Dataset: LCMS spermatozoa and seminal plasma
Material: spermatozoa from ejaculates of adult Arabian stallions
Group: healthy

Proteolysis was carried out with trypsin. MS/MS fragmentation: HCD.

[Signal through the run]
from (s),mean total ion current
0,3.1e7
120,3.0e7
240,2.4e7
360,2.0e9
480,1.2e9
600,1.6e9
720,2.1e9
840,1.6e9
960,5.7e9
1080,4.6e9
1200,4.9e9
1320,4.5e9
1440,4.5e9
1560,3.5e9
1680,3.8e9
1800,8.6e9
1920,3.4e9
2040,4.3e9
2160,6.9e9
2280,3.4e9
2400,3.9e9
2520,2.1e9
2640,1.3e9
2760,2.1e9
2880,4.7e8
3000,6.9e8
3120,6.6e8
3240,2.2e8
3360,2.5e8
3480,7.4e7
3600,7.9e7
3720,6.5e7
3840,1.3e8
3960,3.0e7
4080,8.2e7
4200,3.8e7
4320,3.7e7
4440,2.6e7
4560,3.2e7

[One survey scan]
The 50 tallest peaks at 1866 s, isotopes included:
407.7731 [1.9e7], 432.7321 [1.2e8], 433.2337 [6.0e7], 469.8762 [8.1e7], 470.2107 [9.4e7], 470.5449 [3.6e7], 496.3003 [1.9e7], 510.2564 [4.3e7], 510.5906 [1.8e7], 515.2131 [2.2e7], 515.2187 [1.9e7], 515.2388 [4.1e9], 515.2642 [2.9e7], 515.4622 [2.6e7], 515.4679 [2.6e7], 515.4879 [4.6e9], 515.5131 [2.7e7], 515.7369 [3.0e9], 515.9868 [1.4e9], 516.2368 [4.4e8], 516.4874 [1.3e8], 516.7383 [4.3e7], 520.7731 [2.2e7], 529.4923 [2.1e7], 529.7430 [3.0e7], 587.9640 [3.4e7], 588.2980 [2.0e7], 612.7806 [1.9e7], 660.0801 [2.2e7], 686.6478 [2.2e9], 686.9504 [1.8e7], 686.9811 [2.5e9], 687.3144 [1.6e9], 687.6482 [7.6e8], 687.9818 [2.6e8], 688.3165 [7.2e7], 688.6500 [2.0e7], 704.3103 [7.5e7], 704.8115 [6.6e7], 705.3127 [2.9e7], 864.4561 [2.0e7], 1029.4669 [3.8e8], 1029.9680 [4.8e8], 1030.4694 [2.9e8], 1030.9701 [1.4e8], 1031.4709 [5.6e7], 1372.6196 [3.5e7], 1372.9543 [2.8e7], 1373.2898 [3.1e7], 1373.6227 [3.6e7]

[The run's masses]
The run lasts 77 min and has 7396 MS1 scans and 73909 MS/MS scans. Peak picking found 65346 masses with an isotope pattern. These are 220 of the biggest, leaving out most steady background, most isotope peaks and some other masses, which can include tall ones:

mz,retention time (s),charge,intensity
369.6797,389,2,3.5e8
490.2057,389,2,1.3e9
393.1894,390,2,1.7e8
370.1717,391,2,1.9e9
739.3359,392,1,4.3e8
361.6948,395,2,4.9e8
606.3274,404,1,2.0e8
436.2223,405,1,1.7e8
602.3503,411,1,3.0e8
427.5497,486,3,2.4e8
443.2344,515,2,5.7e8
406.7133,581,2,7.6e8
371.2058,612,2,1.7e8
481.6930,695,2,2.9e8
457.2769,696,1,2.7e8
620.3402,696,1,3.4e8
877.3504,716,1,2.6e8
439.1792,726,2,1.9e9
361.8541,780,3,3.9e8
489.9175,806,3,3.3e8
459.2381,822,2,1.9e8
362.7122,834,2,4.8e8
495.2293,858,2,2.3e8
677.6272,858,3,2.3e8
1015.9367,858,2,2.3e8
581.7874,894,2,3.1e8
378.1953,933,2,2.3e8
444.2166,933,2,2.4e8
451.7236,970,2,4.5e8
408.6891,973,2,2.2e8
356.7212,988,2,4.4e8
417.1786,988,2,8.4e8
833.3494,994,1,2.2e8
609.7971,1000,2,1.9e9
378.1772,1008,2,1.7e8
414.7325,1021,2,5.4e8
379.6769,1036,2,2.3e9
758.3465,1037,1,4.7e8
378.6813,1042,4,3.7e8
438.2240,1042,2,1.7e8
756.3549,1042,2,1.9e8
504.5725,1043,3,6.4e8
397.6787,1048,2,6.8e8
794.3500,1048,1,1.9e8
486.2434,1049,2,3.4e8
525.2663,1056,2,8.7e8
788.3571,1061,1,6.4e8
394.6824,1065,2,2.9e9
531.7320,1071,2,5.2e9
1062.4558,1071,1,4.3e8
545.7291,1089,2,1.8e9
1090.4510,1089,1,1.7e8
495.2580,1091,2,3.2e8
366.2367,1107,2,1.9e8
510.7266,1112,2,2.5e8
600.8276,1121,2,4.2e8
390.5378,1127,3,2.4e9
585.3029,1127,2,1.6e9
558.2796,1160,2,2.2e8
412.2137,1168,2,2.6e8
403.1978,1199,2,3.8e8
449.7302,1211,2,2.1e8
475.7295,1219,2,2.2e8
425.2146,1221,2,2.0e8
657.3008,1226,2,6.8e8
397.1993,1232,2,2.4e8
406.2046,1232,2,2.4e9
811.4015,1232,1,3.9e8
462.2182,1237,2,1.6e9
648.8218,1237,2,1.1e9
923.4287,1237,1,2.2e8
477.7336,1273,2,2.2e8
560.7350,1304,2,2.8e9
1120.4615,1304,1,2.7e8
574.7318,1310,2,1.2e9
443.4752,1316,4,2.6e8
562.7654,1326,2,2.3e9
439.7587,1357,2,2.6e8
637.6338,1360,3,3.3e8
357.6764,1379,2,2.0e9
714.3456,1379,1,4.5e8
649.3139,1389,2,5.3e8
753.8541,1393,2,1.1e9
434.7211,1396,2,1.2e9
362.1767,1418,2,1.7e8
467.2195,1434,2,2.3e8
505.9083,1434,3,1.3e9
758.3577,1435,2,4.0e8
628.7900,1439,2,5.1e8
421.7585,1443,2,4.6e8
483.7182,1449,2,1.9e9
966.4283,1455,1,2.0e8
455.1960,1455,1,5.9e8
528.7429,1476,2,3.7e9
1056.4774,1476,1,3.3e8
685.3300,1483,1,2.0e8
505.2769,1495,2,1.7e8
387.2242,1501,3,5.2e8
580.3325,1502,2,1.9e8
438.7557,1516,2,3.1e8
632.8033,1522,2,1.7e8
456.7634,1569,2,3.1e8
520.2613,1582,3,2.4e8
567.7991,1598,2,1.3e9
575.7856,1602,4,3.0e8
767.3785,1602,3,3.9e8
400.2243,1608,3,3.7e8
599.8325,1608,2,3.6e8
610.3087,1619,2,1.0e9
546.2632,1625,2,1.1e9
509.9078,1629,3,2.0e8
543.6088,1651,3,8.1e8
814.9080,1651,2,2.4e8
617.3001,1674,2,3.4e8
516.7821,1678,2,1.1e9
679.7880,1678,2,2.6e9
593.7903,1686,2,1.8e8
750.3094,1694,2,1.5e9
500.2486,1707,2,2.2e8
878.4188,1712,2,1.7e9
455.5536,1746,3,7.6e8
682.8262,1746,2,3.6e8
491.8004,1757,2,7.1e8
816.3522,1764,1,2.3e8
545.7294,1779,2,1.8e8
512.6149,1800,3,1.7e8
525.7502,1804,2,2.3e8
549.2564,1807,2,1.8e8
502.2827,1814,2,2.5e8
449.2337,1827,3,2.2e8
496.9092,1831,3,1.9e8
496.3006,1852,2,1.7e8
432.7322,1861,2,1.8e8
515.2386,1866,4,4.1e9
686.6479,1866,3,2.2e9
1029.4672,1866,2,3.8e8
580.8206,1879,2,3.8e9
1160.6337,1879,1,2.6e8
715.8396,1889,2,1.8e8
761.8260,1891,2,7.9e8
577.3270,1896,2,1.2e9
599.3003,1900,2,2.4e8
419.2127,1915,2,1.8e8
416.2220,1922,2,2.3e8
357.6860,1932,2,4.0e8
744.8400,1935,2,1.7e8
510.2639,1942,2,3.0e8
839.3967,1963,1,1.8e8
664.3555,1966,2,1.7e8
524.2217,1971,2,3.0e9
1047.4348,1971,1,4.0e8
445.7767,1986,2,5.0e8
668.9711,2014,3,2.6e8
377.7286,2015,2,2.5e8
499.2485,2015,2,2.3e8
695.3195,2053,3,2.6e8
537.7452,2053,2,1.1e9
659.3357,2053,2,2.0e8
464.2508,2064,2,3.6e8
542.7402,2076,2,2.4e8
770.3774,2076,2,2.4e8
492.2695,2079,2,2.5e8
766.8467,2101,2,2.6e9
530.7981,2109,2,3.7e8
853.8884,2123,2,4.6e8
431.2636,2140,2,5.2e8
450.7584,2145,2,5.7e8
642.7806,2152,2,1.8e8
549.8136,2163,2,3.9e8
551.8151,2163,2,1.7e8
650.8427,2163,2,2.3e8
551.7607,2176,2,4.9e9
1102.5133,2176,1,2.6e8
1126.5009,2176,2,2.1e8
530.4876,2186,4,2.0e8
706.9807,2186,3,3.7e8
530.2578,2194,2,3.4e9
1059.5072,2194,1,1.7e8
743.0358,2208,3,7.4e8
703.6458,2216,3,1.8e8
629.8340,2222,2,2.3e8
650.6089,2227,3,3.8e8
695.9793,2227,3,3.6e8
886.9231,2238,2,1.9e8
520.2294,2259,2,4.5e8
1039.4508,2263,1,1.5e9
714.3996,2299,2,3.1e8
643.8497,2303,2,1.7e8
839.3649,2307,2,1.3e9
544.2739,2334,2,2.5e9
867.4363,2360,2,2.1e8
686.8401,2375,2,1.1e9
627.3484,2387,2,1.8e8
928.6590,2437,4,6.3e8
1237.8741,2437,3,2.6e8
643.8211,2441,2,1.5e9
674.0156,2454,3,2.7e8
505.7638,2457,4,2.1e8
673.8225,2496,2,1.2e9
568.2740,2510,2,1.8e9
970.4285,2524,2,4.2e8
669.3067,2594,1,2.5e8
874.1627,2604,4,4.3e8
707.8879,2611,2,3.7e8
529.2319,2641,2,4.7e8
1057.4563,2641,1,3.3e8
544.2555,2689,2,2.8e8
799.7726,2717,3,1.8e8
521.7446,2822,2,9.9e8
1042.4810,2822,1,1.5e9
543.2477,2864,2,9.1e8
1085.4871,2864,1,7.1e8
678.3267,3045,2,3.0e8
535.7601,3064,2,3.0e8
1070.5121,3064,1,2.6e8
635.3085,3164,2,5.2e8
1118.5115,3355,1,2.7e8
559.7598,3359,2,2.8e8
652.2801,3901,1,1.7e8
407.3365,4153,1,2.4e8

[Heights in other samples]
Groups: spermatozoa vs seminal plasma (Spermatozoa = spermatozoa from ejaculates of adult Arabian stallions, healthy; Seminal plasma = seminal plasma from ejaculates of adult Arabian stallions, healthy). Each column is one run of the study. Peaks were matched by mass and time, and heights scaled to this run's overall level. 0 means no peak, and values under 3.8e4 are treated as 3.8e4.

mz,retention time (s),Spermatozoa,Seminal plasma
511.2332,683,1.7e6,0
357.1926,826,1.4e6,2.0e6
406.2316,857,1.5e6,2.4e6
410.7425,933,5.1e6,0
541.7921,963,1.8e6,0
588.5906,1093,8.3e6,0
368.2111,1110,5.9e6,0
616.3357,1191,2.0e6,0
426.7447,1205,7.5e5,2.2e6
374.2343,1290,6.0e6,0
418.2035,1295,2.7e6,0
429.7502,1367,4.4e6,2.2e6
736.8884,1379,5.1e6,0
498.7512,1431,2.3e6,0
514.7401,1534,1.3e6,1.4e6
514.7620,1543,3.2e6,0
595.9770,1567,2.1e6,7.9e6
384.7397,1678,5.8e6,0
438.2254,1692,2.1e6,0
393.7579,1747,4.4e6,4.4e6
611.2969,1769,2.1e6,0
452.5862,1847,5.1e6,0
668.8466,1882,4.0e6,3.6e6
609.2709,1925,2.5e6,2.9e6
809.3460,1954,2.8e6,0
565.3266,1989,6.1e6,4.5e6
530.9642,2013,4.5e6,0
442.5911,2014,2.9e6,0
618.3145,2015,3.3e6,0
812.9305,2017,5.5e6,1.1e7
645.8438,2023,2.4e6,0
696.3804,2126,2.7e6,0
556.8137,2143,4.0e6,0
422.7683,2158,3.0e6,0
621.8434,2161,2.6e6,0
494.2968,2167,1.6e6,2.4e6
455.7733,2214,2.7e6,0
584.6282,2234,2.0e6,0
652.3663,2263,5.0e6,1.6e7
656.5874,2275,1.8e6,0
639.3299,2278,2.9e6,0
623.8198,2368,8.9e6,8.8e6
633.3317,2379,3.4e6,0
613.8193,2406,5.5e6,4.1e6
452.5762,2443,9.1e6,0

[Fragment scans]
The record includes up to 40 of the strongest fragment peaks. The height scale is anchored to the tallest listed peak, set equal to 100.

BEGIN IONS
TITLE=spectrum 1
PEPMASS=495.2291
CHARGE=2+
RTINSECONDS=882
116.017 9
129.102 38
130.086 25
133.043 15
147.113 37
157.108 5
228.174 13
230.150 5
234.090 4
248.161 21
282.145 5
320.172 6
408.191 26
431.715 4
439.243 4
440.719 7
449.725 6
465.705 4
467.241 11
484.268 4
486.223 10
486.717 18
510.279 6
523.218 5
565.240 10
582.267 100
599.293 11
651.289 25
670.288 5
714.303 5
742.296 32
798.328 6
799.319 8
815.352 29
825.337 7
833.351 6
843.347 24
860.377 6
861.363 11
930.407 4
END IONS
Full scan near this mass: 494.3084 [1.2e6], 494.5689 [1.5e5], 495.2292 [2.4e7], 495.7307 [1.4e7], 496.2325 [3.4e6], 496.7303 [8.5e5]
Putative peptide: RYFDC[Carbamidomethyl]TK
Confidence: confident
Protein: Fibronectin type-II domain-containing protein (A0A3Q2I063)
Matched peaks: 129.102 (y1-H2O) | 130.086 (y1-NH3) | 133.043 (imm(C(cam))) | 147.113 (y1) | 230.150 (y2-H2O) | 248.161 (y2) | 320.172 (b2) | 408.191 (y3) | 439.243 (a3) | 467.241 (b3) | 486.223 (parent-H2O++) | 486.717 (parent-NH3++) | 523.218 (y4) | 565.240 (b4-NH3) | 582.267 (b4) | 670.288 (y5) | 714.303 (a5) | 742.296 (b5) | 815.352 (a6) | 825.337 (b6-H2O) | 833.351 (y6) | 843.347 (b6)

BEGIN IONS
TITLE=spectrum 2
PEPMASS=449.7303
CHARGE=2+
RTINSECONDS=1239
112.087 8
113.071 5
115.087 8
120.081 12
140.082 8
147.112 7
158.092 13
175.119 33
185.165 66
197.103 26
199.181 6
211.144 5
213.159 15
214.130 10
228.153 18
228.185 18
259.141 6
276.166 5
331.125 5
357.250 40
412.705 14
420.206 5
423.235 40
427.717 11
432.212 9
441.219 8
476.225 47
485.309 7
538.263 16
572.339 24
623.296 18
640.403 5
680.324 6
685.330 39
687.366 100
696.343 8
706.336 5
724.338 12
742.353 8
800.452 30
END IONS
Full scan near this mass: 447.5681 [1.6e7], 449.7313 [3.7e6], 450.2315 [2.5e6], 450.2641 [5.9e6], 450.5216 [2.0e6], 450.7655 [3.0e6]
Putative peptide: GRFDFTR
Confidence: confident
Protein: Kazal-like domain-containing protein (LOC102149479, A0A9L0S0X5)
Matched peaks: 112.087 (imm(R-NH3)) | 120.081 (imm(F)) | 158.092 (y1-NH3) | 175.119 (y1) | 197.103 (b2-NH3) | 214.130 (b2) | 259.141 (y2-NH3) | 276.166 (y2) | 412.705 (y6-NH3++) | 423.235 (y3) | 441.219 (parent-NH3++) | 476.225 (b4) | 538.263 (y4) | 623.296 (b5) | 685.330 (y5) | 696.343 (a6) | 706.336 (b6-H2O) | 724.338 (b6)

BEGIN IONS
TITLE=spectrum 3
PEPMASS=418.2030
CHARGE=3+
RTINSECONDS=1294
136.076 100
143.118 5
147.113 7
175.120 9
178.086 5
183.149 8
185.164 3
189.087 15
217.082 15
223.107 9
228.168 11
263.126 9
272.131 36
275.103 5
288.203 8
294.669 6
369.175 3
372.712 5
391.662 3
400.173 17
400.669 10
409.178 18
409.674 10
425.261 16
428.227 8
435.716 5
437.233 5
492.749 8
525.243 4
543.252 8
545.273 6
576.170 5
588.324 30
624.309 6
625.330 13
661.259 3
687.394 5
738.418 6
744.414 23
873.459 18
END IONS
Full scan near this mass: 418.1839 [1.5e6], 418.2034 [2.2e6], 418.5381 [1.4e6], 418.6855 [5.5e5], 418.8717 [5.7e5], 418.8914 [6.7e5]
Putative peptide: YSEEGVYHIR
Confidence: confident
Protein: Palmitoyl-protein thioesterase ABHD10, mitochondrial (ABHD10, F6ZNA7)
Matched peaks: 136.076 (imm(Y)) | 175.120 (y1) | 189.087 (internal SE-CO) | 217.082 (internal SE) | 223.107 (a2) | 288.203 (y2) | 294.669 (y4++) | 372.712 (y6++) | 425.261 (y3) | 428.227 (y7-H2O++) | 437.233 (y7++) | 492.749 (y8-H2O++) | 545.273 (y9++) | 588.324 (y4) | 687.394 (y5) | 744.414 (y6) | 873.459 (y7)

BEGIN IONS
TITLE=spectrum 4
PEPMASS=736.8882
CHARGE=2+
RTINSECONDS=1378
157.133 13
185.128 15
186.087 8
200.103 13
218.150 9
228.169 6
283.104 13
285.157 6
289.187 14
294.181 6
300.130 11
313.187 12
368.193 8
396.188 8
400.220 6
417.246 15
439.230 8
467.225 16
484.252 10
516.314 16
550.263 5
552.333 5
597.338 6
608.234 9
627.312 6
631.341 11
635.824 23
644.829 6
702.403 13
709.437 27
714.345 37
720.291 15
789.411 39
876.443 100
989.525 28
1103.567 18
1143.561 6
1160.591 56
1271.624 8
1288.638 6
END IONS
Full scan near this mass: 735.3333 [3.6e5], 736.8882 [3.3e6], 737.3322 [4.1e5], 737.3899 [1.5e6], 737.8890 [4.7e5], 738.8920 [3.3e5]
Putative peptide: IAQGNLSSADVQAAK
Confidence: confident
Protein: Cytochrome b-c1 complex subunit 2, mitochondrial (K9K4B9)
Matched peaks: 157.133 (a2) | 185.128 (b2) | 186.087 (internal QG) | 200.103 (internal AQ) | 218.150 (y2) | 285.157 (internal GNL) | 289.187 (y3) | 300.130 (internal QGN) | 313.187 (b3) | 400.220 (y4-NH3) | 417.246 (y4) | 467.225 (b5-NH3) | 484.252 (b5) | 516.314 (y5) | 597.338 (b6) | 631.341 (y6) | 635.824 (y13-H2O++) | 644.829 (y13++) | 789.411 (y8) | 876.443 (y9) | 989.525 (y10) | 1103.567 (y11) | 1143.561 (y12-NH3) | 1160.591 (y12) | 1271.624 (y13-NH3)

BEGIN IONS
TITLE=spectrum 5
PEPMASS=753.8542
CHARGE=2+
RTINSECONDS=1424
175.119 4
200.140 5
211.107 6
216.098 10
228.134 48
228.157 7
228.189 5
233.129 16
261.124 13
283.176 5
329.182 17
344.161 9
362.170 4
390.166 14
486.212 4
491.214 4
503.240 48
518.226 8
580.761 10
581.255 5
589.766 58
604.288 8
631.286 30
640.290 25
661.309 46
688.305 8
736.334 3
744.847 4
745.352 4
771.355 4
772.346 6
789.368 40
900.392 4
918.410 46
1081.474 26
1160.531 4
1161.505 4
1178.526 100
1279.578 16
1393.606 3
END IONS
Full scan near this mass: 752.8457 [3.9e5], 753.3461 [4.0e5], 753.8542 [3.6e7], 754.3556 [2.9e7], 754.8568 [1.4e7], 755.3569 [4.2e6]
Putative peptide: INTPYEQGTPC[Carbamidomethyl]AR
Confidence: confident
Protein: Cysteine-rich secretory protein 3 (CRISP3, O19010)
Matched peaks: 175.119 (y1) | 200.140 (a2) | 211.107 (b2-NH3) | 216.098 (internal NT) | 228.134 (b2) | 233.129 (internal PY-CO) | 261.124 (internal PY) | 329.182 (b3) | 344.161 (internal TPY-H2O) | 362.170 (internal TPY) | 390.166 (internal PYE) | 486.212 (y4-NH3) | 491.214 (internal TPYE) | 503.240 (y4) | 518.226 (internal PYEQ) | 580.761 (y10-H2O++) | 581.255 (y10-NH3++) | 589.766 (y10++) | 604.288 (y5) | 631.286 (y11-H2O++) | 640.290 (y11++) | 661.309 (y6) | 688.305 (y12-H2O++) | 744.847 (parent-H2O++) | 745.352 (parent-H2O++ iso1) | 771.355 (y7-H2O) | 772.346 (y7-NH3) | 789.368 (y7) | 900.392 (y8-H2O) | 918.410 (y8) | 1081.474 (y9) | 1161.505 (y10-NH3) | 1178.526 (y10) | 1279.578 (y11) | 1393.606 (y12)

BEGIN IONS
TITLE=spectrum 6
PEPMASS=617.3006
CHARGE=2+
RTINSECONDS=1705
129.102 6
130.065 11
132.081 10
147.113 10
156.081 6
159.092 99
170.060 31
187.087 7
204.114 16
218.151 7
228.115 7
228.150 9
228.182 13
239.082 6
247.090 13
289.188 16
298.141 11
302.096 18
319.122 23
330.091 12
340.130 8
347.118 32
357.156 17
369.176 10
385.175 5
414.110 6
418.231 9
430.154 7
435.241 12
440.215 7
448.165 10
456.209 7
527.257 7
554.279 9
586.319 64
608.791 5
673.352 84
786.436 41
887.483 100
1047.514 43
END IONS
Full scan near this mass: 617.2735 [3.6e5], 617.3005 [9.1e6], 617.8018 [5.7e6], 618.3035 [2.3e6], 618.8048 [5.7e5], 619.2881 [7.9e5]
Putative peptide: WC[Carbamidomethyl]TISPAEAAK
Confidence: confident
Protein: Lactotransferrin (LTF, O77811)
Matched peaks: 129.102 (y1-H2O) | 147.113 (y1) | 159.092 (imm(W)) | 218.151 (y2) | 289.188 (y3) | 298.141 (internal PAE) | 319.122 (a2) | 347.118 (b2) | 369.176 (internal PAEA) | 385.175 (internal SPAE) | 418.231 (y4) | 430.154 (b3-H2O) | 435.241 (y9-H2O++) | 440.215 (internal PAEAA) | 448.165 (b3) | 586.319 (y6) | 608.791 (parent-NH3++) | 673.352 (y7) | 786.436 (y8) | 887.483 (y9) | 1047.514 (y10)

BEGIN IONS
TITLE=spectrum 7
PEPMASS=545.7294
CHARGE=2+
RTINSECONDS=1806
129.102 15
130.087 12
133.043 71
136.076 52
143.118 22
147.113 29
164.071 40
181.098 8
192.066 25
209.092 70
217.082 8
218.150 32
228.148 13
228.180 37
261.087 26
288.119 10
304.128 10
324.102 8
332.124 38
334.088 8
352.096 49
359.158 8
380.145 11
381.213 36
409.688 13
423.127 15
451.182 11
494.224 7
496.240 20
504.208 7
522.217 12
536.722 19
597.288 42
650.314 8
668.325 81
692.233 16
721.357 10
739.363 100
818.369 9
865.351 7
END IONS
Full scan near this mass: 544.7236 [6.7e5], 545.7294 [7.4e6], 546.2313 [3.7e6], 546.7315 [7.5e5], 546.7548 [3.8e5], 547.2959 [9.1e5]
Putative peptide: YC[Carbamidomethyl]AAEDYAK
Confidence: confident
Protein: Fibronectin type-II domain-containing protein (LOC100070087, A0A3Q2HNU3)
Matched peaks: 129.102 (y1-H2O) | 130.087 (y1-NH3) | 133.043 (imm(C(cam))) | 136.076 (imm(Y)) | 147.113 (y1) | 218.150 (y2) | 324.102 (b2) | 381.213 (y3) | 496.240 (y4) | 536.722 (parent-H2O++) | 692.233 (b6-H2O)

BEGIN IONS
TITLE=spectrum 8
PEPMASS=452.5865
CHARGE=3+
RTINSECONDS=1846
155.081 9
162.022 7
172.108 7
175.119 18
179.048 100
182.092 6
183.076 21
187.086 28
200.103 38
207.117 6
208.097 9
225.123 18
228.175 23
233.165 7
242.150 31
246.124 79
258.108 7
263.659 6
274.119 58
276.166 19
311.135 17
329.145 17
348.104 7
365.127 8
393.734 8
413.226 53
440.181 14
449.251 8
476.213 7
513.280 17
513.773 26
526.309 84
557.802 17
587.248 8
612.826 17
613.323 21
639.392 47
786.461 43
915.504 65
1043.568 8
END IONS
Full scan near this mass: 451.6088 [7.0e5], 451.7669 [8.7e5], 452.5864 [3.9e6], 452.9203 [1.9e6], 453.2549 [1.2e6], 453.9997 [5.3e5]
Putative peptide: LQAQEFILHTR
Confidence: confident
Protein: Phosphoinositide phospholipase C (PLCZ1, A0A0B4KE72)
Matched peaks: 172.108 (internal QA-CO) | 175.119 (y1) | 200.103 (internal QA) | 207.117 (y3++) | 225.123 (b2-NH3) | 242.150 (b2) | 258.108 (internal QE) | 263.659 (y4++) | 276.166 (y2) | 311.135 (internal AQE-H2O) | 329.145 (internal AQE) | 393.734 (y6++) | 413.226 (y3) | 449.251 (y7-H2O++) | 476.213 (internal AQEF) | 513.280 (y8-H2O++) | 513.773 (y8-NH3++) | 526.309 (y4) | 557.802 (y9++) | 612.826 (y10-H2O++) | 613.323 (y10-NH3++) | 639.392 (y5) | 786.461 (y6) | 915.504 (y7) | 1043.568 (y8)

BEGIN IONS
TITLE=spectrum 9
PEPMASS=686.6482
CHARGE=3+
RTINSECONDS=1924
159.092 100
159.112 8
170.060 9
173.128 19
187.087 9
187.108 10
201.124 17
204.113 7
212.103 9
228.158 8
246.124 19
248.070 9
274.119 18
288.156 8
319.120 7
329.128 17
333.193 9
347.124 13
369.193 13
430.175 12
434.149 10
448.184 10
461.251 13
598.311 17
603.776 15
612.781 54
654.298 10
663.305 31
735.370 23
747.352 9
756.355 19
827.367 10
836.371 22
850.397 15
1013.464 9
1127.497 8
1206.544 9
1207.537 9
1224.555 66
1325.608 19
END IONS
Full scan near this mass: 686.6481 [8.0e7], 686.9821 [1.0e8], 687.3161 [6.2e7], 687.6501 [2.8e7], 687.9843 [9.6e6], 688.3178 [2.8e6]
Putative peptide: ISWC[Carbamidomethyl]SVTPNYDHHGAWK
Confidence: confident
Protein: Seminal plasma protein HSP-1 (P81121)
Matched peaks: 159.092 (imm(W)) | 159.112 (internal SV-CO) | 173.128 (a2) | 187.108 (internal SV) | 201.124 (b2) | 212.103 (internal PN) | 246.124 (internal SW-CO) | 248.070 (internal C[Carbamidomethyl]S) | 274.119 (internal SW) | 288.156 (internal SVT) | 333.193 (y2) | 369.193 (b3-H2O) | 434.149 (internal SWC[Carbamidomethyl]) | 448.184 (internal C[Carbamidomethyl]SVT) | 461.251 (y4) | 598.311 (y5) | 603.776 (y10-H2O++) | 612.781 (y10++) | 654.298 (y11-H2O++) | 663.305 (y11++) | 735.370 (y6) | 747.352 (y13-H2O++) | 756.355 (y13++) | 827.367 (y14-H2O++) | 836.371 (y14++) | 850.397 (y7) | 1013.464 (y8) | 1127.497 (y9) | 1206.544 (y10-H2O) | 1207.537 (y10-NH3) | 1224.555 (y10) | 1325.608 (y11)

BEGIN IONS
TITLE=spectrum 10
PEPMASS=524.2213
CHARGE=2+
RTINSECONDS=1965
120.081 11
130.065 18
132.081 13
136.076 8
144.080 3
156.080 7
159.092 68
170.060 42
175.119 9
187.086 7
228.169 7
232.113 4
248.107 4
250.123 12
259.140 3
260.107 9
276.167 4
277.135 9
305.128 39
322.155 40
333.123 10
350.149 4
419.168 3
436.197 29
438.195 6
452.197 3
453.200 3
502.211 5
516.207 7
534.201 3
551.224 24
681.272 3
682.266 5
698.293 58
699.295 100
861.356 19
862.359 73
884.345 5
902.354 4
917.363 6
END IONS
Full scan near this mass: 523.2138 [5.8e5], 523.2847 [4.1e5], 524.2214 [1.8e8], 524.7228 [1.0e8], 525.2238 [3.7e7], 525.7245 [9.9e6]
Putative peptide: WYFDC[Carbamidomethyl]TR
Confidence: confident
Protein: Fibronectin type-II domain-containing protein (A0A3Q2I719)
Matched peaks: 120.081 (imm(F)) | 136.076 (imm(Y)) | 159.092 (imm(W)) | 175.119 (y1) | 259.140 (y2-NH3) | 276.167 (y2) | 322.155 (a2) | 350.149 (b2) | 419.168 (y3-NH3) | 436.197 (y3) | 534.201 (y4-NH3) | 551.224 (y4) | 681.272 (y5-NH3) | 698.293 (y5) | 861.356 (y6)

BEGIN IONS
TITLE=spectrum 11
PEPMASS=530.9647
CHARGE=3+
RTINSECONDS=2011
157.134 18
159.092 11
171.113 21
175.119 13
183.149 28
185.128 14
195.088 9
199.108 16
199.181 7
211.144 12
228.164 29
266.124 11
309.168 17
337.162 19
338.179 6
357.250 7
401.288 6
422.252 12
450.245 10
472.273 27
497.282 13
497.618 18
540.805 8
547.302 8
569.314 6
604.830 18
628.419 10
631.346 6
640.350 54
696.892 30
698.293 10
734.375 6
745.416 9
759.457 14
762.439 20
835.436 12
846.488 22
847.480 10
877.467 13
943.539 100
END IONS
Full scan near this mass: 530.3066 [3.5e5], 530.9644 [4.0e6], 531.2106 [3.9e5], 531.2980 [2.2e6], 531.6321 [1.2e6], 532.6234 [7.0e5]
Putative peptide: TPIAAGHPSMNLLLR
Confidence: confident
Protein: Isocitrate dehydrogenase [NAD] subunit, mitochondrial (IDH3A, A0A9L0SWI4)
Matched peaks: 157.134 (internal IA-CO) | 171.113 (a2) | 175.119 (y1) | 183.149 (internal PI-CO) | 185.128 (internal IA) | 195.088 (internal GH) | 199.108 (b2) | 211.144 (internal PI) | 266.124 (internal AGH) | 337.162 (internal AAGH) | 401.288 (y3) | 472.273 (y8++) | 497.282 (y14+++) | 497.618 (y14+++ iso1) | 540.805 (y9++) | 547.302 (internal PIAAGH) | 569.314 (y10++) | 604.830 (y11++) | 628.419 (y5) | 631.346 (y12-H2O++) | 640.350 (y12++) | 696.892 (y13++) | 745.416 (y14++) | 759.457 (y6) | 846.488 (y7) | 943.539 (y8)

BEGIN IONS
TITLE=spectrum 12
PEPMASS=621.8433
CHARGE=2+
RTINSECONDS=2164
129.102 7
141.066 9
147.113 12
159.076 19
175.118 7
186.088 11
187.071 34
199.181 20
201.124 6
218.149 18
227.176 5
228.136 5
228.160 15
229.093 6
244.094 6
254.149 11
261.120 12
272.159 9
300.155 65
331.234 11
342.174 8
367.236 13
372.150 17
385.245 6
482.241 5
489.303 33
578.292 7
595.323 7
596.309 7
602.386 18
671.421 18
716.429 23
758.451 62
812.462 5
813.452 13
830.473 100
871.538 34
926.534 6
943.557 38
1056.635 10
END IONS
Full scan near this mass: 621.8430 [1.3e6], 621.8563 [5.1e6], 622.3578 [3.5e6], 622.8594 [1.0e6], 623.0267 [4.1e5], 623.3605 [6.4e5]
Putative peptide: DAGQISGLNVLR
Confidence: confident
Protein: Stress-70 protein, mitochondrial (HSPA9, F7C373)
Matched peaks: 159.076 (a2) | 175.118 (y1) | 187.071 (b2) | 244.094 (b3) | 372.150 (b4) | 671.421 (y6) | 758.451 (y7) | 871.538 (y8)
Likely interfering peptide: ADLINNLGTIAK, 2+, precursor 621.86. Ions: 147.113 (y1) | 218.149 (y2) | 300.155 (b3) | 331.234 (y3) | 489.303 (y5) | 602.386 (y6) | 716.429 (y7) | 830.473 (y8) | 943.557 (y9) | 1056.635 (y10)

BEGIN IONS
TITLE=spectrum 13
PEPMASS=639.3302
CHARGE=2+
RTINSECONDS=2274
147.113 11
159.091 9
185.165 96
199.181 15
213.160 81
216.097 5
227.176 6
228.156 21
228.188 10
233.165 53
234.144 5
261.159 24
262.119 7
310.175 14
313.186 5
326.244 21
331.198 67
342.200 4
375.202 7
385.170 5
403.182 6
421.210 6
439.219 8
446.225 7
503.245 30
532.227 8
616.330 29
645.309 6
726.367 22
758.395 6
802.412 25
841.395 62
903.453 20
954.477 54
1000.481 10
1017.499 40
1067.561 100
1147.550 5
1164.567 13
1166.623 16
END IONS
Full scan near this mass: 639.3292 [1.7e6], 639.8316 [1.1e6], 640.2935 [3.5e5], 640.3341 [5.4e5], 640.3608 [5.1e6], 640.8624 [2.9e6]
Putative peptide: IFNTWLGDPSK
Confidence: confident
Protein: 4-aminobutyrate aminotransferase, mitochondrial (ABAT, A0A5F5PIM6)
Matched peaks: 147.113 (y1) | 159.091 (imm(W)) | 233.165 (a2) | 234.144 (y2) | 261.159 (b2) | 313.186 (y3-H2O) | 331.198 (y3) | 375.202 (b3) | 446.225 (y4) | 503.245 (y5) | 616.330 (y6) | 645.309 (b5-NH3) | 802.412 (y7) | 903.453 (y8) | 1000.481 (y9-NH3) | 1017.499 (y9) | 1147.550 (y10-NH3) | 1164.567 (y10)

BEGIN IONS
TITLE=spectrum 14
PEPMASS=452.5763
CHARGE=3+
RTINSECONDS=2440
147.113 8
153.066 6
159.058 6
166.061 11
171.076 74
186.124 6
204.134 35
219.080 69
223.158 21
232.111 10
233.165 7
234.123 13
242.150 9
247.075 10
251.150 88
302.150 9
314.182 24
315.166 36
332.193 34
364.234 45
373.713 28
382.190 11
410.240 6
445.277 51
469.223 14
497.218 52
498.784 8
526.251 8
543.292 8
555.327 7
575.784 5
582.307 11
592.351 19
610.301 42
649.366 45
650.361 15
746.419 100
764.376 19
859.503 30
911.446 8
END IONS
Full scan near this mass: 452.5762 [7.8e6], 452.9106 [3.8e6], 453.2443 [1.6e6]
Putative peptide: DMLHLPGFLQGK
Confidence: confident
Protein: Transmembrane protein 190 (TMEM190, A0A3Q2HJ43)
Matched peaks: 147.113 (y1) | 186.124 (y2-H2O) | 204.134 (y2) | 219.080 (a2) | 223.158 (internal LH-CO) | 242.150 (internal LQ) | 247.075 (b2) | 251.150 (internal LH) | 302.150 (internal PGF) | 314.182 (y3-H2O) | 315.166 (y3-NH3) | 332.193 (y3) | 364.234 (internal LHL) | 373.713 (y7++) | 382.190 (internal MLH) | 445.277 (y4) | 469.223 (a4) | 497.218 (b4) | 498.784 (y9++) | 543.292 (internal PGFLQ) | 555.327 (y10++) | 582.307 (a5) | 592.351 (y5) | 610.301 (b5) | 649.366 (y6) | 746.419 (y7) | 764.376 (b7) | 859.503 (y8) | 911.446 (b8)

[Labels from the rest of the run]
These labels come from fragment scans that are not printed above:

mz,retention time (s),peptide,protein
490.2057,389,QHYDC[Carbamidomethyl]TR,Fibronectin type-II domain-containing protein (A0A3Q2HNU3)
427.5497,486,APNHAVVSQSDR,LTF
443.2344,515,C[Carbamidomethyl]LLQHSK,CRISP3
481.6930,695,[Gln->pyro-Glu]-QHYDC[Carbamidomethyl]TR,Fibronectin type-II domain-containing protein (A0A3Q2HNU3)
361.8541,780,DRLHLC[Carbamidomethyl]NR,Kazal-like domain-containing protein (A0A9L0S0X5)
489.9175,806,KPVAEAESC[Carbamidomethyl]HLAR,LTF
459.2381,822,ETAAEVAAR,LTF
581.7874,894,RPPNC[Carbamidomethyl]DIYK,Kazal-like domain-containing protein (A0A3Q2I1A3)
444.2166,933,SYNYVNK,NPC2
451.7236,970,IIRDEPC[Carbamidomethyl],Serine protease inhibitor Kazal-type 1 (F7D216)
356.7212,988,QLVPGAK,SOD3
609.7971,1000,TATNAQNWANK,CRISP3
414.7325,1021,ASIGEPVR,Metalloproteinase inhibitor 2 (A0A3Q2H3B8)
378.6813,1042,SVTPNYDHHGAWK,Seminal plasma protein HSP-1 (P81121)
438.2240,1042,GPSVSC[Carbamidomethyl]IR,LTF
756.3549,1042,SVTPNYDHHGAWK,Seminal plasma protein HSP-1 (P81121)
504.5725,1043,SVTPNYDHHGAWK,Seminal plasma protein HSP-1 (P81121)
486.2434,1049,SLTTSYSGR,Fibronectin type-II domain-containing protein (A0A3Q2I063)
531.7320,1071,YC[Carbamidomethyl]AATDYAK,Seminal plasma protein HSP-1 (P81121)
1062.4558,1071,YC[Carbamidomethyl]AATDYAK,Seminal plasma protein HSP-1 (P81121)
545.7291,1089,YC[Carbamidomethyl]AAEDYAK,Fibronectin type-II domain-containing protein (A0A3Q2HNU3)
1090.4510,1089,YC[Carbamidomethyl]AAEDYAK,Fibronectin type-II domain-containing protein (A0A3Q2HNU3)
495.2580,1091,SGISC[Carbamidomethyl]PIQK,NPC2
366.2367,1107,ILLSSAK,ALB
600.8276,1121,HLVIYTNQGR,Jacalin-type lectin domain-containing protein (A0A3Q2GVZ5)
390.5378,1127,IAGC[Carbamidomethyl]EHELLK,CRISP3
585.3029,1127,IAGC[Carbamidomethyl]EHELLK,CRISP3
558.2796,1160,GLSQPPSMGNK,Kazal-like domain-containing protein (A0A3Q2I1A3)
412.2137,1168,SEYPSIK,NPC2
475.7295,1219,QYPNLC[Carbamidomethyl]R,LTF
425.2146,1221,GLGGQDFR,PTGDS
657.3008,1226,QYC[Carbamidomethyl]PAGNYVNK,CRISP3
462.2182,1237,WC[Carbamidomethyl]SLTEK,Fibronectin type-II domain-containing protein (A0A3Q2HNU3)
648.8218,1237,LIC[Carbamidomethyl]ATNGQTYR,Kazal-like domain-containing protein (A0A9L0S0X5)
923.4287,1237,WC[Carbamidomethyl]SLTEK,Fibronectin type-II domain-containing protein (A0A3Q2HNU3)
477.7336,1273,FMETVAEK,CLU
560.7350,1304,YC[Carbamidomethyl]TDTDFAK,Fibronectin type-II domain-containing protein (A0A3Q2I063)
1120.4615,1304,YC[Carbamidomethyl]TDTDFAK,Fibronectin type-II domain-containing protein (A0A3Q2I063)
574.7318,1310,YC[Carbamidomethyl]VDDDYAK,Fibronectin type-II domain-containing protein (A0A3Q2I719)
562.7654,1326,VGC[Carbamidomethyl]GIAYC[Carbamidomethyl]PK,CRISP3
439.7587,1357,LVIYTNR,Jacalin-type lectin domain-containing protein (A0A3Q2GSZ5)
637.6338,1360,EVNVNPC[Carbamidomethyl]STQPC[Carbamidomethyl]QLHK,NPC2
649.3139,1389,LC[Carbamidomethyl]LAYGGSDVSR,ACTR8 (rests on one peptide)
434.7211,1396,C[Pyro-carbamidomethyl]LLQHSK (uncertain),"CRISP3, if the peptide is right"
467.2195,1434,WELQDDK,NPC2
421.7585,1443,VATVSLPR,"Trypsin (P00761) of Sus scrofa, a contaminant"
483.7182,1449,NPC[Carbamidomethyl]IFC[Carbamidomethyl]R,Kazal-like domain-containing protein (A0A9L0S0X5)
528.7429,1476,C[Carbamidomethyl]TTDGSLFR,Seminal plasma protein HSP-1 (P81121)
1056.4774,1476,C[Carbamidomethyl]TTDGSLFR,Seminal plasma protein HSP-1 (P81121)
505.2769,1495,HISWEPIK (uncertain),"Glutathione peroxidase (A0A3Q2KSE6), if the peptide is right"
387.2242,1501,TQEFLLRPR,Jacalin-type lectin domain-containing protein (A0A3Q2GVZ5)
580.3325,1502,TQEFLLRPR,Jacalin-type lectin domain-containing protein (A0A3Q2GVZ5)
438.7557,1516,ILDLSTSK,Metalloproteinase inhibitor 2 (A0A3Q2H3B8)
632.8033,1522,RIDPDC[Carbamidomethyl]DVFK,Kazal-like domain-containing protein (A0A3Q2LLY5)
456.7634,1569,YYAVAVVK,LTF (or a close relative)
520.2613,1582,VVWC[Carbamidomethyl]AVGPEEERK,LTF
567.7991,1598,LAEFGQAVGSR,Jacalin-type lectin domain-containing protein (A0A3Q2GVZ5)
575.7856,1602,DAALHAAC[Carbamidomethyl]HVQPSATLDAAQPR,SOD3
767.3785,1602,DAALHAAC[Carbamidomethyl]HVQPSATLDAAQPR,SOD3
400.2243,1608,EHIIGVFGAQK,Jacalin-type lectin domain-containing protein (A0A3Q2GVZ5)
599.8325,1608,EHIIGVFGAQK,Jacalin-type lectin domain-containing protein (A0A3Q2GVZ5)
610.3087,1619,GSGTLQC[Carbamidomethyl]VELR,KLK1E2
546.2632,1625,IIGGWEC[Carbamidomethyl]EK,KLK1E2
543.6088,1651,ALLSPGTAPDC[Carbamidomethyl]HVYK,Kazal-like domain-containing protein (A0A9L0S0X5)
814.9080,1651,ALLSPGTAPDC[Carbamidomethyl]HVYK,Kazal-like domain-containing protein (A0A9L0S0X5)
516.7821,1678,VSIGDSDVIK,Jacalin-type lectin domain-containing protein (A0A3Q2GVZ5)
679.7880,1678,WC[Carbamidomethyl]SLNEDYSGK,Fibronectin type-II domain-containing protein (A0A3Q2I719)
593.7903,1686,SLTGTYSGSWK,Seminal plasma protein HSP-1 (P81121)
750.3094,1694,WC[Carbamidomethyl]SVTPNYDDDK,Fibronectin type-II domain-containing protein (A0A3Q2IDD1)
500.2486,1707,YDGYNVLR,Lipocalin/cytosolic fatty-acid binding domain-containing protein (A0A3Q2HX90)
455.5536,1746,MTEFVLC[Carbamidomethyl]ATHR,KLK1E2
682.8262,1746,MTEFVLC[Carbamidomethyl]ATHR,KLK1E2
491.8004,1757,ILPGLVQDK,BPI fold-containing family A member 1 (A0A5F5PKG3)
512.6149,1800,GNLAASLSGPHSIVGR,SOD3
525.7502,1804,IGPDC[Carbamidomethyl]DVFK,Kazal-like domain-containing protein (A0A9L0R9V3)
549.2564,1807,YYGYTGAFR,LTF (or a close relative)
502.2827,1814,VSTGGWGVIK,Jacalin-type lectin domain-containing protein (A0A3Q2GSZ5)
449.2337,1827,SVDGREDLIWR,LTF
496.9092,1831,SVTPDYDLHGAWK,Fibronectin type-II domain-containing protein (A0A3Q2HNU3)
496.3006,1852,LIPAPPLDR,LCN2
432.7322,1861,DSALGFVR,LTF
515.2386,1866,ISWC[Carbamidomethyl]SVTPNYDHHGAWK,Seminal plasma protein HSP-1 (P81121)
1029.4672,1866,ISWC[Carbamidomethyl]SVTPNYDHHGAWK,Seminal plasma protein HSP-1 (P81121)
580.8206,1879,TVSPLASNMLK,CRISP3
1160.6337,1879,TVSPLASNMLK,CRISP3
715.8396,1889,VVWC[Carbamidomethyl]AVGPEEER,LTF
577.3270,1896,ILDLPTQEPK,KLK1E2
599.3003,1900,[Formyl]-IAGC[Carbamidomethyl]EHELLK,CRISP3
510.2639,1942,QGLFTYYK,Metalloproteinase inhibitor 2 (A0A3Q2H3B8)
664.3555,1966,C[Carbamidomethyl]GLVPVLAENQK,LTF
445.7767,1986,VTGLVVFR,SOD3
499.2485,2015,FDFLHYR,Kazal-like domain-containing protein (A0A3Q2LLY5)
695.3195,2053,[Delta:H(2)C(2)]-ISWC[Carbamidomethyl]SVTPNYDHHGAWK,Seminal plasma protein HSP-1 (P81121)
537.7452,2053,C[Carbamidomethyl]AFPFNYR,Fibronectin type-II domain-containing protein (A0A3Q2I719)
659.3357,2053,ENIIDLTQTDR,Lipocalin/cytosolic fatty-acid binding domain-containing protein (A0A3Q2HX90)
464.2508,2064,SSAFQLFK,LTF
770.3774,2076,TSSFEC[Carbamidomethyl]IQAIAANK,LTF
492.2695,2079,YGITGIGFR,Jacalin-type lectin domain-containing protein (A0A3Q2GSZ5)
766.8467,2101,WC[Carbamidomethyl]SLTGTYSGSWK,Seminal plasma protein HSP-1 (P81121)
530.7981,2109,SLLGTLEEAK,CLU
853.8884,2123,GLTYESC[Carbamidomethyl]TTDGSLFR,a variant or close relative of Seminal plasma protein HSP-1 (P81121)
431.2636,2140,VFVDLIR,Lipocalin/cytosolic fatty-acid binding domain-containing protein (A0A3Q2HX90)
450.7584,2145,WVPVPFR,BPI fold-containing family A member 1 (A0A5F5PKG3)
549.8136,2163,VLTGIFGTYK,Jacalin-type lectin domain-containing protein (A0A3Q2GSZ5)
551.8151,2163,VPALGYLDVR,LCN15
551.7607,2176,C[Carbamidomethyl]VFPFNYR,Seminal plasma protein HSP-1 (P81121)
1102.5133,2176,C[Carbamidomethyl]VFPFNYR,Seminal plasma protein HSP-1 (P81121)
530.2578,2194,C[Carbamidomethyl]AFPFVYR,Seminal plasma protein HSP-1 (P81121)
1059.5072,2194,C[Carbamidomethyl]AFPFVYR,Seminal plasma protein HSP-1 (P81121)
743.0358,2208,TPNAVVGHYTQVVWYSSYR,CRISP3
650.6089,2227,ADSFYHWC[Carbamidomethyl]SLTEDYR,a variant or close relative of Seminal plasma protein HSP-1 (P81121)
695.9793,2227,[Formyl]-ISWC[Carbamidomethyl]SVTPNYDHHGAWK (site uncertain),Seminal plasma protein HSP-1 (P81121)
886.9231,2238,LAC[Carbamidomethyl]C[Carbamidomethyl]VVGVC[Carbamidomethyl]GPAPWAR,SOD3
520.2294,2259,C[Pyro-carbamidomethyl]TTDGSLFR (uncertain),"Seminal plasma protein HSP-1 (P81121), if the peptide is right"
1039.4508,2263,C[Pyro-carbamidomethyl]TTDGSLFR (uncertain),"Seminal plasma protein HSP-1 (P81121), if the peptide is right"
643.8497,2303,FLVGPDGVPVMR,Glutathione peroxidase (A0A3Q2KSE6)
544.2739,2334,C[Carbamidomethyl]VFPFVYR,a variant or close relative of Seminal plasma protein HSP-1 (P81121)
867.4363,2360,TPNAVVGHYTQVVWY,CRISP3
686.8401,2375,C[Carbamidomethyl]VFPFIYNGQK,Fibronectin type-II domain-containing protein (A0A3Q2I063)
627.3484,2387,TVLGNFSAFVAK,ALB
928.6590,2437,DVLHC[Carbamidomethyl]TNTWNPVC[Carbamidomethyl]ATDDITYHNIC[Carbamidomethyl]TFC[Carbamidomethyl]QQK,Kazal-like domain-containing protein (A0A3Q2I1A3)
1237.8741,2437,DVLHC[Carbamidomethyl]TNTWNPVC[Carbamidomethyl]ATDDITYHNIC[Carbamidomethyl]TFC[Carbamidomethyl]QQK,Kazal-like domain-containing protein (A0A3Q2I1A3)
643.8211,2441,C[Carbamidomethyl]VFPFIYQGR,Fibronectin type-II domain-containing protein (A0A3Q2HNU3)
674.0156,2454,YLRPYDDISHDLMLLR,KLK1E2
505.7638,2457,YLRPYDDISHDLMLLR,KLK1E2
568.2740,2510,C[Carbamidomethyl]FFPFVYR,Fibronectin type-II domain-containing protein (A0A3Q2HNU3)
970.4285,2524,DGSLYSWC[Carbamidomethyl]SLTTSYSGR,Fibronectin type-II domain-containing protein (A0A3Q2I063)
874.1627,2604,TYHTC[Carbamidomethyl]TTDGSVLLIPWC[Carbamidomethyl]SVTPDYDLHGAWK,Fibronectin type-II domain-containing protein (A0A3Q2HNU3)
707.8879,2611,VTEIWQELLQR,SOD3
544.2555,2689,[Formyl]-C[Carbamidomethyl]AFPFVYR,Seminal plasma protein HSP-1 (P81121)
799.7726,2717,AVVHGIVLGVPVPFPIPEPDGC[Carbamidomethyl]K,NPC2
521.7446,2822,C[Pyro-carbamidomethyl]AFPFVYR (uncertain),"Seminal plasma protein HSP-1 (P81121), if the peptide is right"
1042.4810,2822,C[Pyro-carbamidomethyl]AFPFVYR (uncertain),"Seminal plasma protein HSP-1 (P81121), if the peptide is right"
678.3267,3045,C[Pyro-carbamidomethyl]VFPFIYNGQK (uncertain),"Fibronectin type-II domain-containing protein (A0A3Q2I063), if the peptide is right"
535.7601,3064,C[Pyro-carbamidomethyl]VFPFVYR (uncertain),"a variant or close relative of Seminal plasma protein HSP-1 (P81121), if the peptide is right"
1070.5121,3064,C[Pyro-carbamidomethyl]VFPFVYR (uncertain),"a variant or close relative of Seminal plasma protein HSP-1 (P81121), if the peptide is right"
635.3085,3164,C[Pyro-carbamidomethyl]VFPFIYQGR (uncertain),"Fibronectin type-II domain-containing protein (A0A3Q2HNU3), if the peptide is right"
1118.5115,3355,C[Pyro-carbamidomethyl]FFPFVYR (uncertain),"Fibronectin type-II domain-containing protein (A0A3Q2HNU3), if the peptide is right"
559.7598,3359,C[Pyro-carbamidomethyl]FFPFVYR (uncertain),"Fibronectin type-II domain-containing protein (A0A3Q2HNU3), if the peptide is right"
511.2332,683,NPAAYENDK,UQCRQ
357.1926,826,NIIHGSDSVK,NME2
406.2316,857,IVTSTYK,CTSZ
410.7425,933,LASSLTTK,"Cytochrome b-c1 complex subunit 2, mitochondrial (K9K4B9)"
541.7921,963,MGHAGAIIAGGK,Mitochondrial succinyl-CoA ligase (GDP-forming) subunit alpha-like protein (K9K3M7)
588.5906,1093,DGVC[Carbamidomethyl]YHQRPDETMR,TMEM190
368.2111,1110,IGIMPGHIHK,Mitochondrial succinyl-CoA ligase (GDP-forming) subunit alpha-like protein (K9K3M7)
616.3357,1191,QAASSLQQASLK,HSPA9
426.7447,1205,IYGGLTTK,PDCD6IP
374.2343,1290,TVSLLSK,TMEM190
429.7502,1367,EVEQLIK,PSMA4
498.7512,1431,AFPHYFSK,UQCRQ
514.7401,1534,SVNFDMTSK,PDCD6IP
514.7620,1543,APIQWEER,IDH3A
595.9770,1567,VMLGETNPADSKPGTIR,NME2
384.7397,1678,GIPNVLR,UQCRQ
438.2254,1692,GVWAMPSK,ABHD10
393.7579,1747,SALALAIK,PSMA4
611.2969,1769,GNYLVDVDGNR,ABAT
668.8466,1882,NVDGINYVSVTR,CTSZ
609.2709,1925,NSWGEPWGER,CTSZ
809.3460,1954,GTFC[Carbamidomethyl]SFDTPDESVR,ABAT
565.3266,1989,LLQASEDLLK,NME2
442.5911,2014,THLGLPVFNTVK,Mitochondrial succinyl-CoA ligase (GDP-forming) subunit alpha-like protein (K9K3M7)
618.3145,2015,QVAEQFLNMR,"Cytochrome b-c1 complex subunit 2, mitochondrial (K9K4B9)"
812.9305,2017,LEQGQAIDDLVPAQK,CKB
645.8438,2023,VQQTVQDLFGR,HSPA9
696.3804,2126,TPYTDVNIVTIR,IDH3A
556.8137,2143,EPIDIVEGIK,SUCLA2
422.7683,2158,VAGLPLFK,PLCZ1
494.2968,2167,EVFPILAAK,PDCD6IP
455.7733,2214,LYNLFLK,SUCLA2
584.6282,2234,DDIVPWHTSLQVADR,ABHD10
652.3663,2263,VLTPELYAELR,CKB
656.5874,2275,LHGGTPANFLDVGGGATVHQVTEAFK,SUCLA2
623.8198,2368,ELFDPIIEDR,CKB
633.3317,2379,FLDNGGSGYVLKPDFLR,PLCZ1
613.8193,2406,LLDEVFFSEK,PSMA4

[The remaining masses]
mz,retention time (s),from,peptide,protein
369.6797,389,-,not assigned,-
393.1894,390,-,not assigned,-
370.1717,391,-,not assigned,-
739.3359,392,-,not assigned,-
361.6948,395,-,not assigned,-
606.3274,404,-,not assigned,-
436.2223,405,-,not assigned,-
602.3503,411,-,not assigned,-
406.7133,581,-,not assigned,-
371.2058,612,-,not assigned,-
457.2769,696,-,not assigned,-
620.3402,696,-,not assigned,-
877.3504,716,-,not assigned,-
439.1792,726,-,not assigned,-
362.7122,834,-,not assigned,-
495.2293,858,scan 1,RYFDC[Carbamidomethyl]TK,Fibronectin type-II domain-containing protein (A0A3Q2I063)
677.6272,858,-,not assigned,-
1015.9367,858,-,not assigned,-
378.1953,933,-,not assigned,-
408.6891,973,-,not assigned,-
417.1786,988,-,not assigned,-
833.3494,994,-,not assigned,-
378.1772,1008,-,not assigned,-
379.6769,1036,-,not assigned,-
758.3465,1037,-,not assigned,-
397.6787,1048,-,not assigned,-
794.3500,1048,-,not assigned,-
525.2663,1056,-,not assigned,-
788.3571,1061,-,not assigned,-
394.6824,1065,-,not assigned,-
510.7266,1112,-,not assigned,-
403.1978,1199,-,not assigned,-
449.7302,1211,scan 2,GRFDFTR,Kazal-like domain-containing protein (A0A9L0S0X5)
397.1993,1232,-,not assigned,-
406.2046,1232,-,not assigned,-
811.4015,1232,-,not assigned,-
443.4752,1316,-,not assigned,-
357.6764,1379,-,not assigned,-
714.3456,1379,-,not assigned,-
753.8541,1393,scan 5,INTPYEQGTPC[Carbamidomethyl]AR,CRISP3
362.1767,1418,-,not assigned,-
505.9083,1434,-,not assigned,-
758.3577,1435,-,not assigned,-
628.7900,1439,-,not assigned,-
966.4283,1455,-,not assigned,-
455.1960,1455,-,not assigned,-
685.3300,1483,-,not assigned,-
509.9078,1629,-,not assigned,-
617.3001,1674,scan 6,WC[Carbamidomethyl]TISPAEAAK,LTF
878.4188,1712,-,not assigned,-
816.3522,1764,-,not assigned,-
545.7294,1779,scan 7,YC[Carbamidomethyl]AAEDYAK,Fibronectin type-II domain-containing protein (A0A3Q2HNU3)
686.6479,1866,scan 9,ISWC[Carbamidomethyl]SVTPNYDHHGAWK,Seminal plasma protein HSP-1 (P81121)
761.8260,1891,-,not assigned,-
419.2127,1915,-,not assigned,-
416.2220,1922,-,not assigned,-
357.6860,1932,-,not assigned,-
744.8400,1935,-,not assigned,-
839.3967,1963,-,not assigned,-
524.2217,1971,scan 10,WYFDC[Carbamidomethyl]TR,Fibronectin type-II domain-containing protein (A0A3Q2I719)
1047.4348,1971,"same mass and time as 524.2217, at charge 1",WYFDC[Carbamidomethyl]TR,Fibronectin type-II domain-containing protein (A0A3Q2I719)
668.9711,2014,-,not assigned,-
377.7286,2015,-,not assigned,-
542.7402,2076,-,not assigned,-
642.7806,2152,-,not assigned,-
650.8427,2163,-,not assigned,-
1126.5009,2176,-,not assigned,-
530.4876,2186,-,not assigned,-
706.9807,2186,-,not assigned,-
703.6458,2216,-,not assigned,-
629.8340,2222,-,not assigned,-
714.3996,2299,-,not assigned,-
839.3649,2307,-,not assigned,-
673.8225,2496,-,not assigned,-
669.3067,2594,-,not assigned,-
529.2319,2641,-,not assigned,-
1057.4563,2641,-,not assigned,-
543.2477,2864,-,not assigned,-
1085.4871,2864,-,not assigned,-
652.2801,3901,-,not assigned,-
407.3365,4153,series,"likely a PEG-type polymer or detergent, in a series with steps of C2H4O",-
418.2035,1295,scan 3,YSEEGVYHIR,ABHD10
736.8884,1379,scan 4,IAQGNLSSADVQAAK,"Cytochrome b-c1 complex subunit 2, mitochondrial (K9K4B9)"
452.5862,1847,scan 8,LQAQEFILHTR,PLCZ1
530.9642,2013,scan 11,TPIAAGHPSMNLLLR,IDH3A
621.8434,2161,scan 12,DAGQISGLNVLR,HSPA9
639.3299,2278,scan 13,IFNTWLGDPSK,ABAT
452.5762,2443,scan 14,DMLHLPGFLQGK,TMEM190

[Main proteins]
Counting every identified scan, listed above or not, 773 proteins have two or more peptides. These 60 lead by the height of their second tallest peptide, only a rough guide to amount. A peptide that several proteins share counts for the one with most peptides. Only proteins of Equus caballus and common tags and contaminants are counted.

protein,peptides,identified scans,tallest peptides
Seminal plasma protein HSP-1 (P81121),39,597,5.2e9 4.9e9 4.1e9
Fibronectin type-II domain-containing protein (A0A3Q2I719),18,188,3.0e9 2.6e9 1.2e9
"Cysteine-rich secretory protein 3 (CRISP3, O19010)",56,464,3.8e9 2.4e9 2.3e9
"Fibronectin type-II domain-containing protein (LOC100070087, A0A3Q2HNU3)",25,319,1.8e9 1.8e9 1.6e9
Fibronectin type-II domain-containing protein (A0A3Q2I063),24,154,2.8e9 1.1e9 4.2e8
"Kallikrein-1E2 (KLK1E2, Q6H321)",16,143,1.2e9 1.1e9 1.0e9
"Kazal-like domain-containing protein (LOC102149479, A0A9L0S0X5)",14,104,1.9e9 1.1e9 8.1e8
Jacalin-type lectin domain-containing protein (A0A3Q2GVZ5),7,62,1.3e9 1.1e9 5.2e8
BPI fold-containing family A member 1 (A0A5F5PKG3),5,11,7.1e8 5.7e8 3.9e6
"Superoxide dismutase [Cu-Zn] (SOD3, A0A9L0SUY6)",26,118,5.0e8 4.4e8 3.9e8
"Lactotransferrin (LTF, O77811)",78,540,3.6e8 3.4e8 3.3e8
"NPC intracellular cholesterol transporter 2 (NPC2, F7CIW5)",14,69,3.3e8 3.2e8 2.6e8
"Kazal-like domain-containing protein (LOC106781590, A0A3Q2I1A3)",26,145,6.3e8 3.1e8 2.2e8
Metalloproteinase inhibitor 2 (A0A3Q2H3B8),14,76,5.4e8 3.1e8 3.0e8
Jacalin-type lectin domain-containing protein (A0A3Q2GSZ5),10,45,3.9e8 2.6e8 2.5e8
"Clusterin (CLU, Q29482)",33,160,3.7e8 2.2e8 1.5e8
"Lipocalin/cytosolic fatty-acid binding domain-containing protein (LOC111770574, A0A3Q2HX90)",19,73,5.2e8 2.2e8 2.0e8
"Albumin (ALB, P35747)",48,194,2.6e8 1.9e8 1.8e8
Glutathione peroxidase (A0A3Q2KSE6),9,57,1.7e8 1.7e8 1.5e8
Kazal-like domain-containing protein (A0A3Q2LLY5),6,30,2.3e8 1.7e8 3.8e7
"Lipocalin 2 (LCN2, A0A9L0SLH9)",20,60,1.7e8 1.5e8 1.4e8
Serine protease inhibitor Kazal-type 1 (F7D216),5,20,4.5e8 1.4e8 5.9e7
"Prostaglandin-H2 D-isomerase (PTGDS, O97921)",5,26,2.0e8 1.2e8 4.6e7
Kazal-like domain-containing protein (A0A9L0R9V3),5,19,2.3e8 1.1e8 4.5e7
"Seminal plasma protein 2 (spneu, Q70GG4)",11,35,1.1e8 1.0e8 9.3e7
"Polymeric immunoglobulin receptor (PIGR, A0A9L0T780)",35,126,1.0e8 9.7e7 7.7e7
"Catalase (CAT, F7D854)",35,136,1.4e8 7.3e7 6.5e7
"Calmodulin 1 (CALM1, A0A3Q2HKL5)",9,25,1.2e8 7.3e7 1.8e7
"Protease 1 (P15636, Achromobacter lyticus), a common contaminant",8,32,9.8e7 7.1e7 1.0e7
"Acrosin (ACR, F6ZRT9)",19,67,9.9e7 6.8e7 5.2e7
Ig-like domain-containing protein (H9GZV1),18,64,1.1e8 6.3e7 6.0e7
"Zona pellucida binding protein (ZPBP, A0A3Q2GWC0)",18,50,6.1e7 6.1e7 5.1e7
"Acrosin-binding protein (ACRBP, A0A9L0R2I4)",19,61,6.0e7 5.5e7 4.5e7
Ig-like domain-containing protein (H9GZT5),16,52,8.7e7 5.2e7 5.0e7
"Immmunoglobulin lambda light chain variable region (IGL, A0A0A1E470)",8,24,9.1e7 4.9e7 4.7e7
"Cystatin C (CST3, A0A3Q2I5T2)",9,41,5.2e7 4.6e7 1.5e7
"Phospholipase A2 (PLA2G10, F6YIJ4)",9,47,7.6e7 4.2e7 2.8e7
"Lipocalin 15 (LCN15, A0A9L0R8M7)",14,40,1.7e8 4.2e7 3.5e7
"Sulfhydryl oxidase (QSOX1, A0A9L0S1K0)",28,80,8.1e7 4.0e7 3.8e7
Fibronectin type-II domain-containing protein (A0A3Q2IDD1),4,29,1.5e9 4.0e7 2.9e7
"Angiotensin-converting enzyme (ACE, F6ZSR4)",28,57,3.9e7 3.9e7 2.6e7
"Polyubiquitin-B (UBB, Q8MKD1)",4,15,7.3e7 3.7e7 2.3e7
CUB domain-containing protein (F6YF43),7,20,6.2e7 3.6e7 2.7e7
"Carboxylic ester hydrolase (CES5A, F7C7A8)",18,37,5.3e7 3.5e7 2.7e7
Peroxiredoxin-5 (A0A9L0TGT9),11,24,4.4e7 3.4e7 2.8e7
"Heat shock protein HSP 90-alpha (HSP90AA1, Q9GKX7)",32,64,3.3e7 3.2e7 2.2e7
"Aminopeptidase (LOC111767504, A0A3Q2KXH2)",31,61,4.7e7 3.2e7 2.8e7
"Phosphoglycerate mutase (PGAM2, A0A9L0SBP2)",16,41,3.3e7 3.1e7 2.5e7
"Actin, cytoplasmic 1 (ACTB, P60708)",20,46,3.4e7 3.0e7 2.2e7
"Phosphatidylethanolamine binding protein 4 (PEBP4, A0A9L0T910)",11,30,3.4e7 2.9e7 2.1e7
Major allergen Equ c 1 (Q95182),6,10,4.1e7 2.9e7 6.8e6
"Cathepsin V (CTSV, F7BPX8)",19,35,3.0e7 2.8e7 2.6e7
Joining chain of multimeric IgA and IgM (A0A9L0RV55),5,13,3.1e7 2.8e7 2.5e7
"Folate receptor beta (FOLR2, A0A3Q2LMS3)",16,38,6.5e7 2.7e7 2.6e7
"Solute carrier family 2, facilitated glucose transporter member 3 (SLC2A3, A0A9L0RYT5)",8,27,4.9e7 2.7e7 2.6e7
Glutathione hydrolase (F7DXY0),17,35,4.3e7 2.6e7 1.8e7
"N(4)-(Beta-N-acetylglucosaminyl)-L-asparaginase (AGA, A0A5F5PLI4)",13,34,2.7e7 2.6e7 2.1e7
"Serine peptidase inhibitor, Kunitz type 4 (SPINT4, A0A5F5PRM3)",8,24,7.2e7 2.6e7 1.9e7
"Superoxide dismutase [Cu-Zn] (SOD1, P00443)",7,24,2.8e7 2.5e7 2.2e7
"Peroxiredoxin-6 (PRDX6, F7AXI9)",10,20,3.0e7 2.5e7 1.9e7

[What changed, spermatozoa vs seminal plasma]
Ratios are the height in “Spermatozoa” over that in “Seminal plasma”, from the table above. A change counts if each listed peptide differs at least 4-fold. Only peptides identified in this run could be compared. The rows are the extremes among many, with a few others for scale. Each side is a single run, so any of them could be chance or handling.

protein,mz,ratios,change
"Transmembrane protein 190 (TMEM190, A0A3Q2HJ43)","452.5762, 588.5906, 374.2343","over 240, over 220, over 160","higher in Spermatozoa, not detected in Seminal plasma"
"Cytochrome b-c1 complex subunit 2, mitochondrial (K9K4B9)","736.8884, 410.7425, 618.3145","over 130, over 130, over 87","higher in Spermatozoa, not detected in Seminal plasma"
"Phosphoinositide phospholipase C (PLCZ1, A0A0B4KE72)","452.5862, 633.3317, 422.7683","over 130, over 89, over 79","higher in Spermatozoa, not detected in Seminal plasma"
"Isocitrate dehydrogenase [NAD] subunit, mitochondrial (IDH3A, A0A9L0SWI4)","530.9642, 514.7620, 696.3804","over 120, over 84, over 71","higher in Spermatozoa, not detected in Seminal plasma"
Mitochondrial succinyl-CoA ligase (GDP-forming) subunit alpha-like protein (K9K3M7),"368.2111, 442.5911, 541.7921","over 160, over 76, over 47","higher in Spermatozoa, not detected in Seminal plasma"
"4-aminobutyrate aminotransferase, mitochondrial (ABAT, A0A5F5PIM6)","639.3299, 809.3460, 611.2969","over 76, over 74, over 55","higher in Spermatozoa, not detected in Seminal plasma"
"Succinate--CoA ligase [ADP-forming] subunit beta, mitochondrial (SUCLA2, F6ZY52)","556.8137, 455.7733, 656.5874","over 110, over 71, over 47","higher in Spermatozoa, not detected in Seminal plasma"
"Stress-70 protein, mitochondrial (HSPA9, F7C373)","621.8434, 645.8438, 616.3357","over 68, over 63, over 53","higher in Spermatozoa, not detected in Seminal plasma"
"Cytochrome b-c1 complex subunit 8 (UQCRQ, A0A3Q2HF92)","384.7397, 498.7512, 511.2332","over 150, over 61, over 45","higher in Spermatozoa, not detected in Seminal plasma"
"Palmitoyl-protein thioesterase ABHD10, mitochondrial (ABHD10, F6ZNA7)","418.2035, 438.2254, 584.6282","over 71, over 55, over 53","higher in Spermatozoa, not detected in Seminal plasma"
"Proteasome subunit alpha type (PSMA4, F6Z688)","613.8193, 393.7579, 429.7502","1.3, 1, 2",no clear change
"Cathepsin Z (CTSZ, A0A9L0SA27)","668.8466, 609.2709, 406.2316","1.1, 0.86, 0.62",no clear change
"Nucleoside diphosphate kinase (NME2, A0A9L0SKQ6)","565.3266, 595.9770, 357.1926","1.4, 0.27, 0.7",no clear change
"Programmed cell death 6-interacting protein (PDCD6IP, A0A3Q2HWB5)","494.2968, 514.7401, 426.7447","0.667, 0.93, 0.34",no clear change
"Creatine kinase B-type (CKB, A0A9L0S9S1)","623.8198, 812.9305, 652.3663","1, 0.5, 0.31",no clear change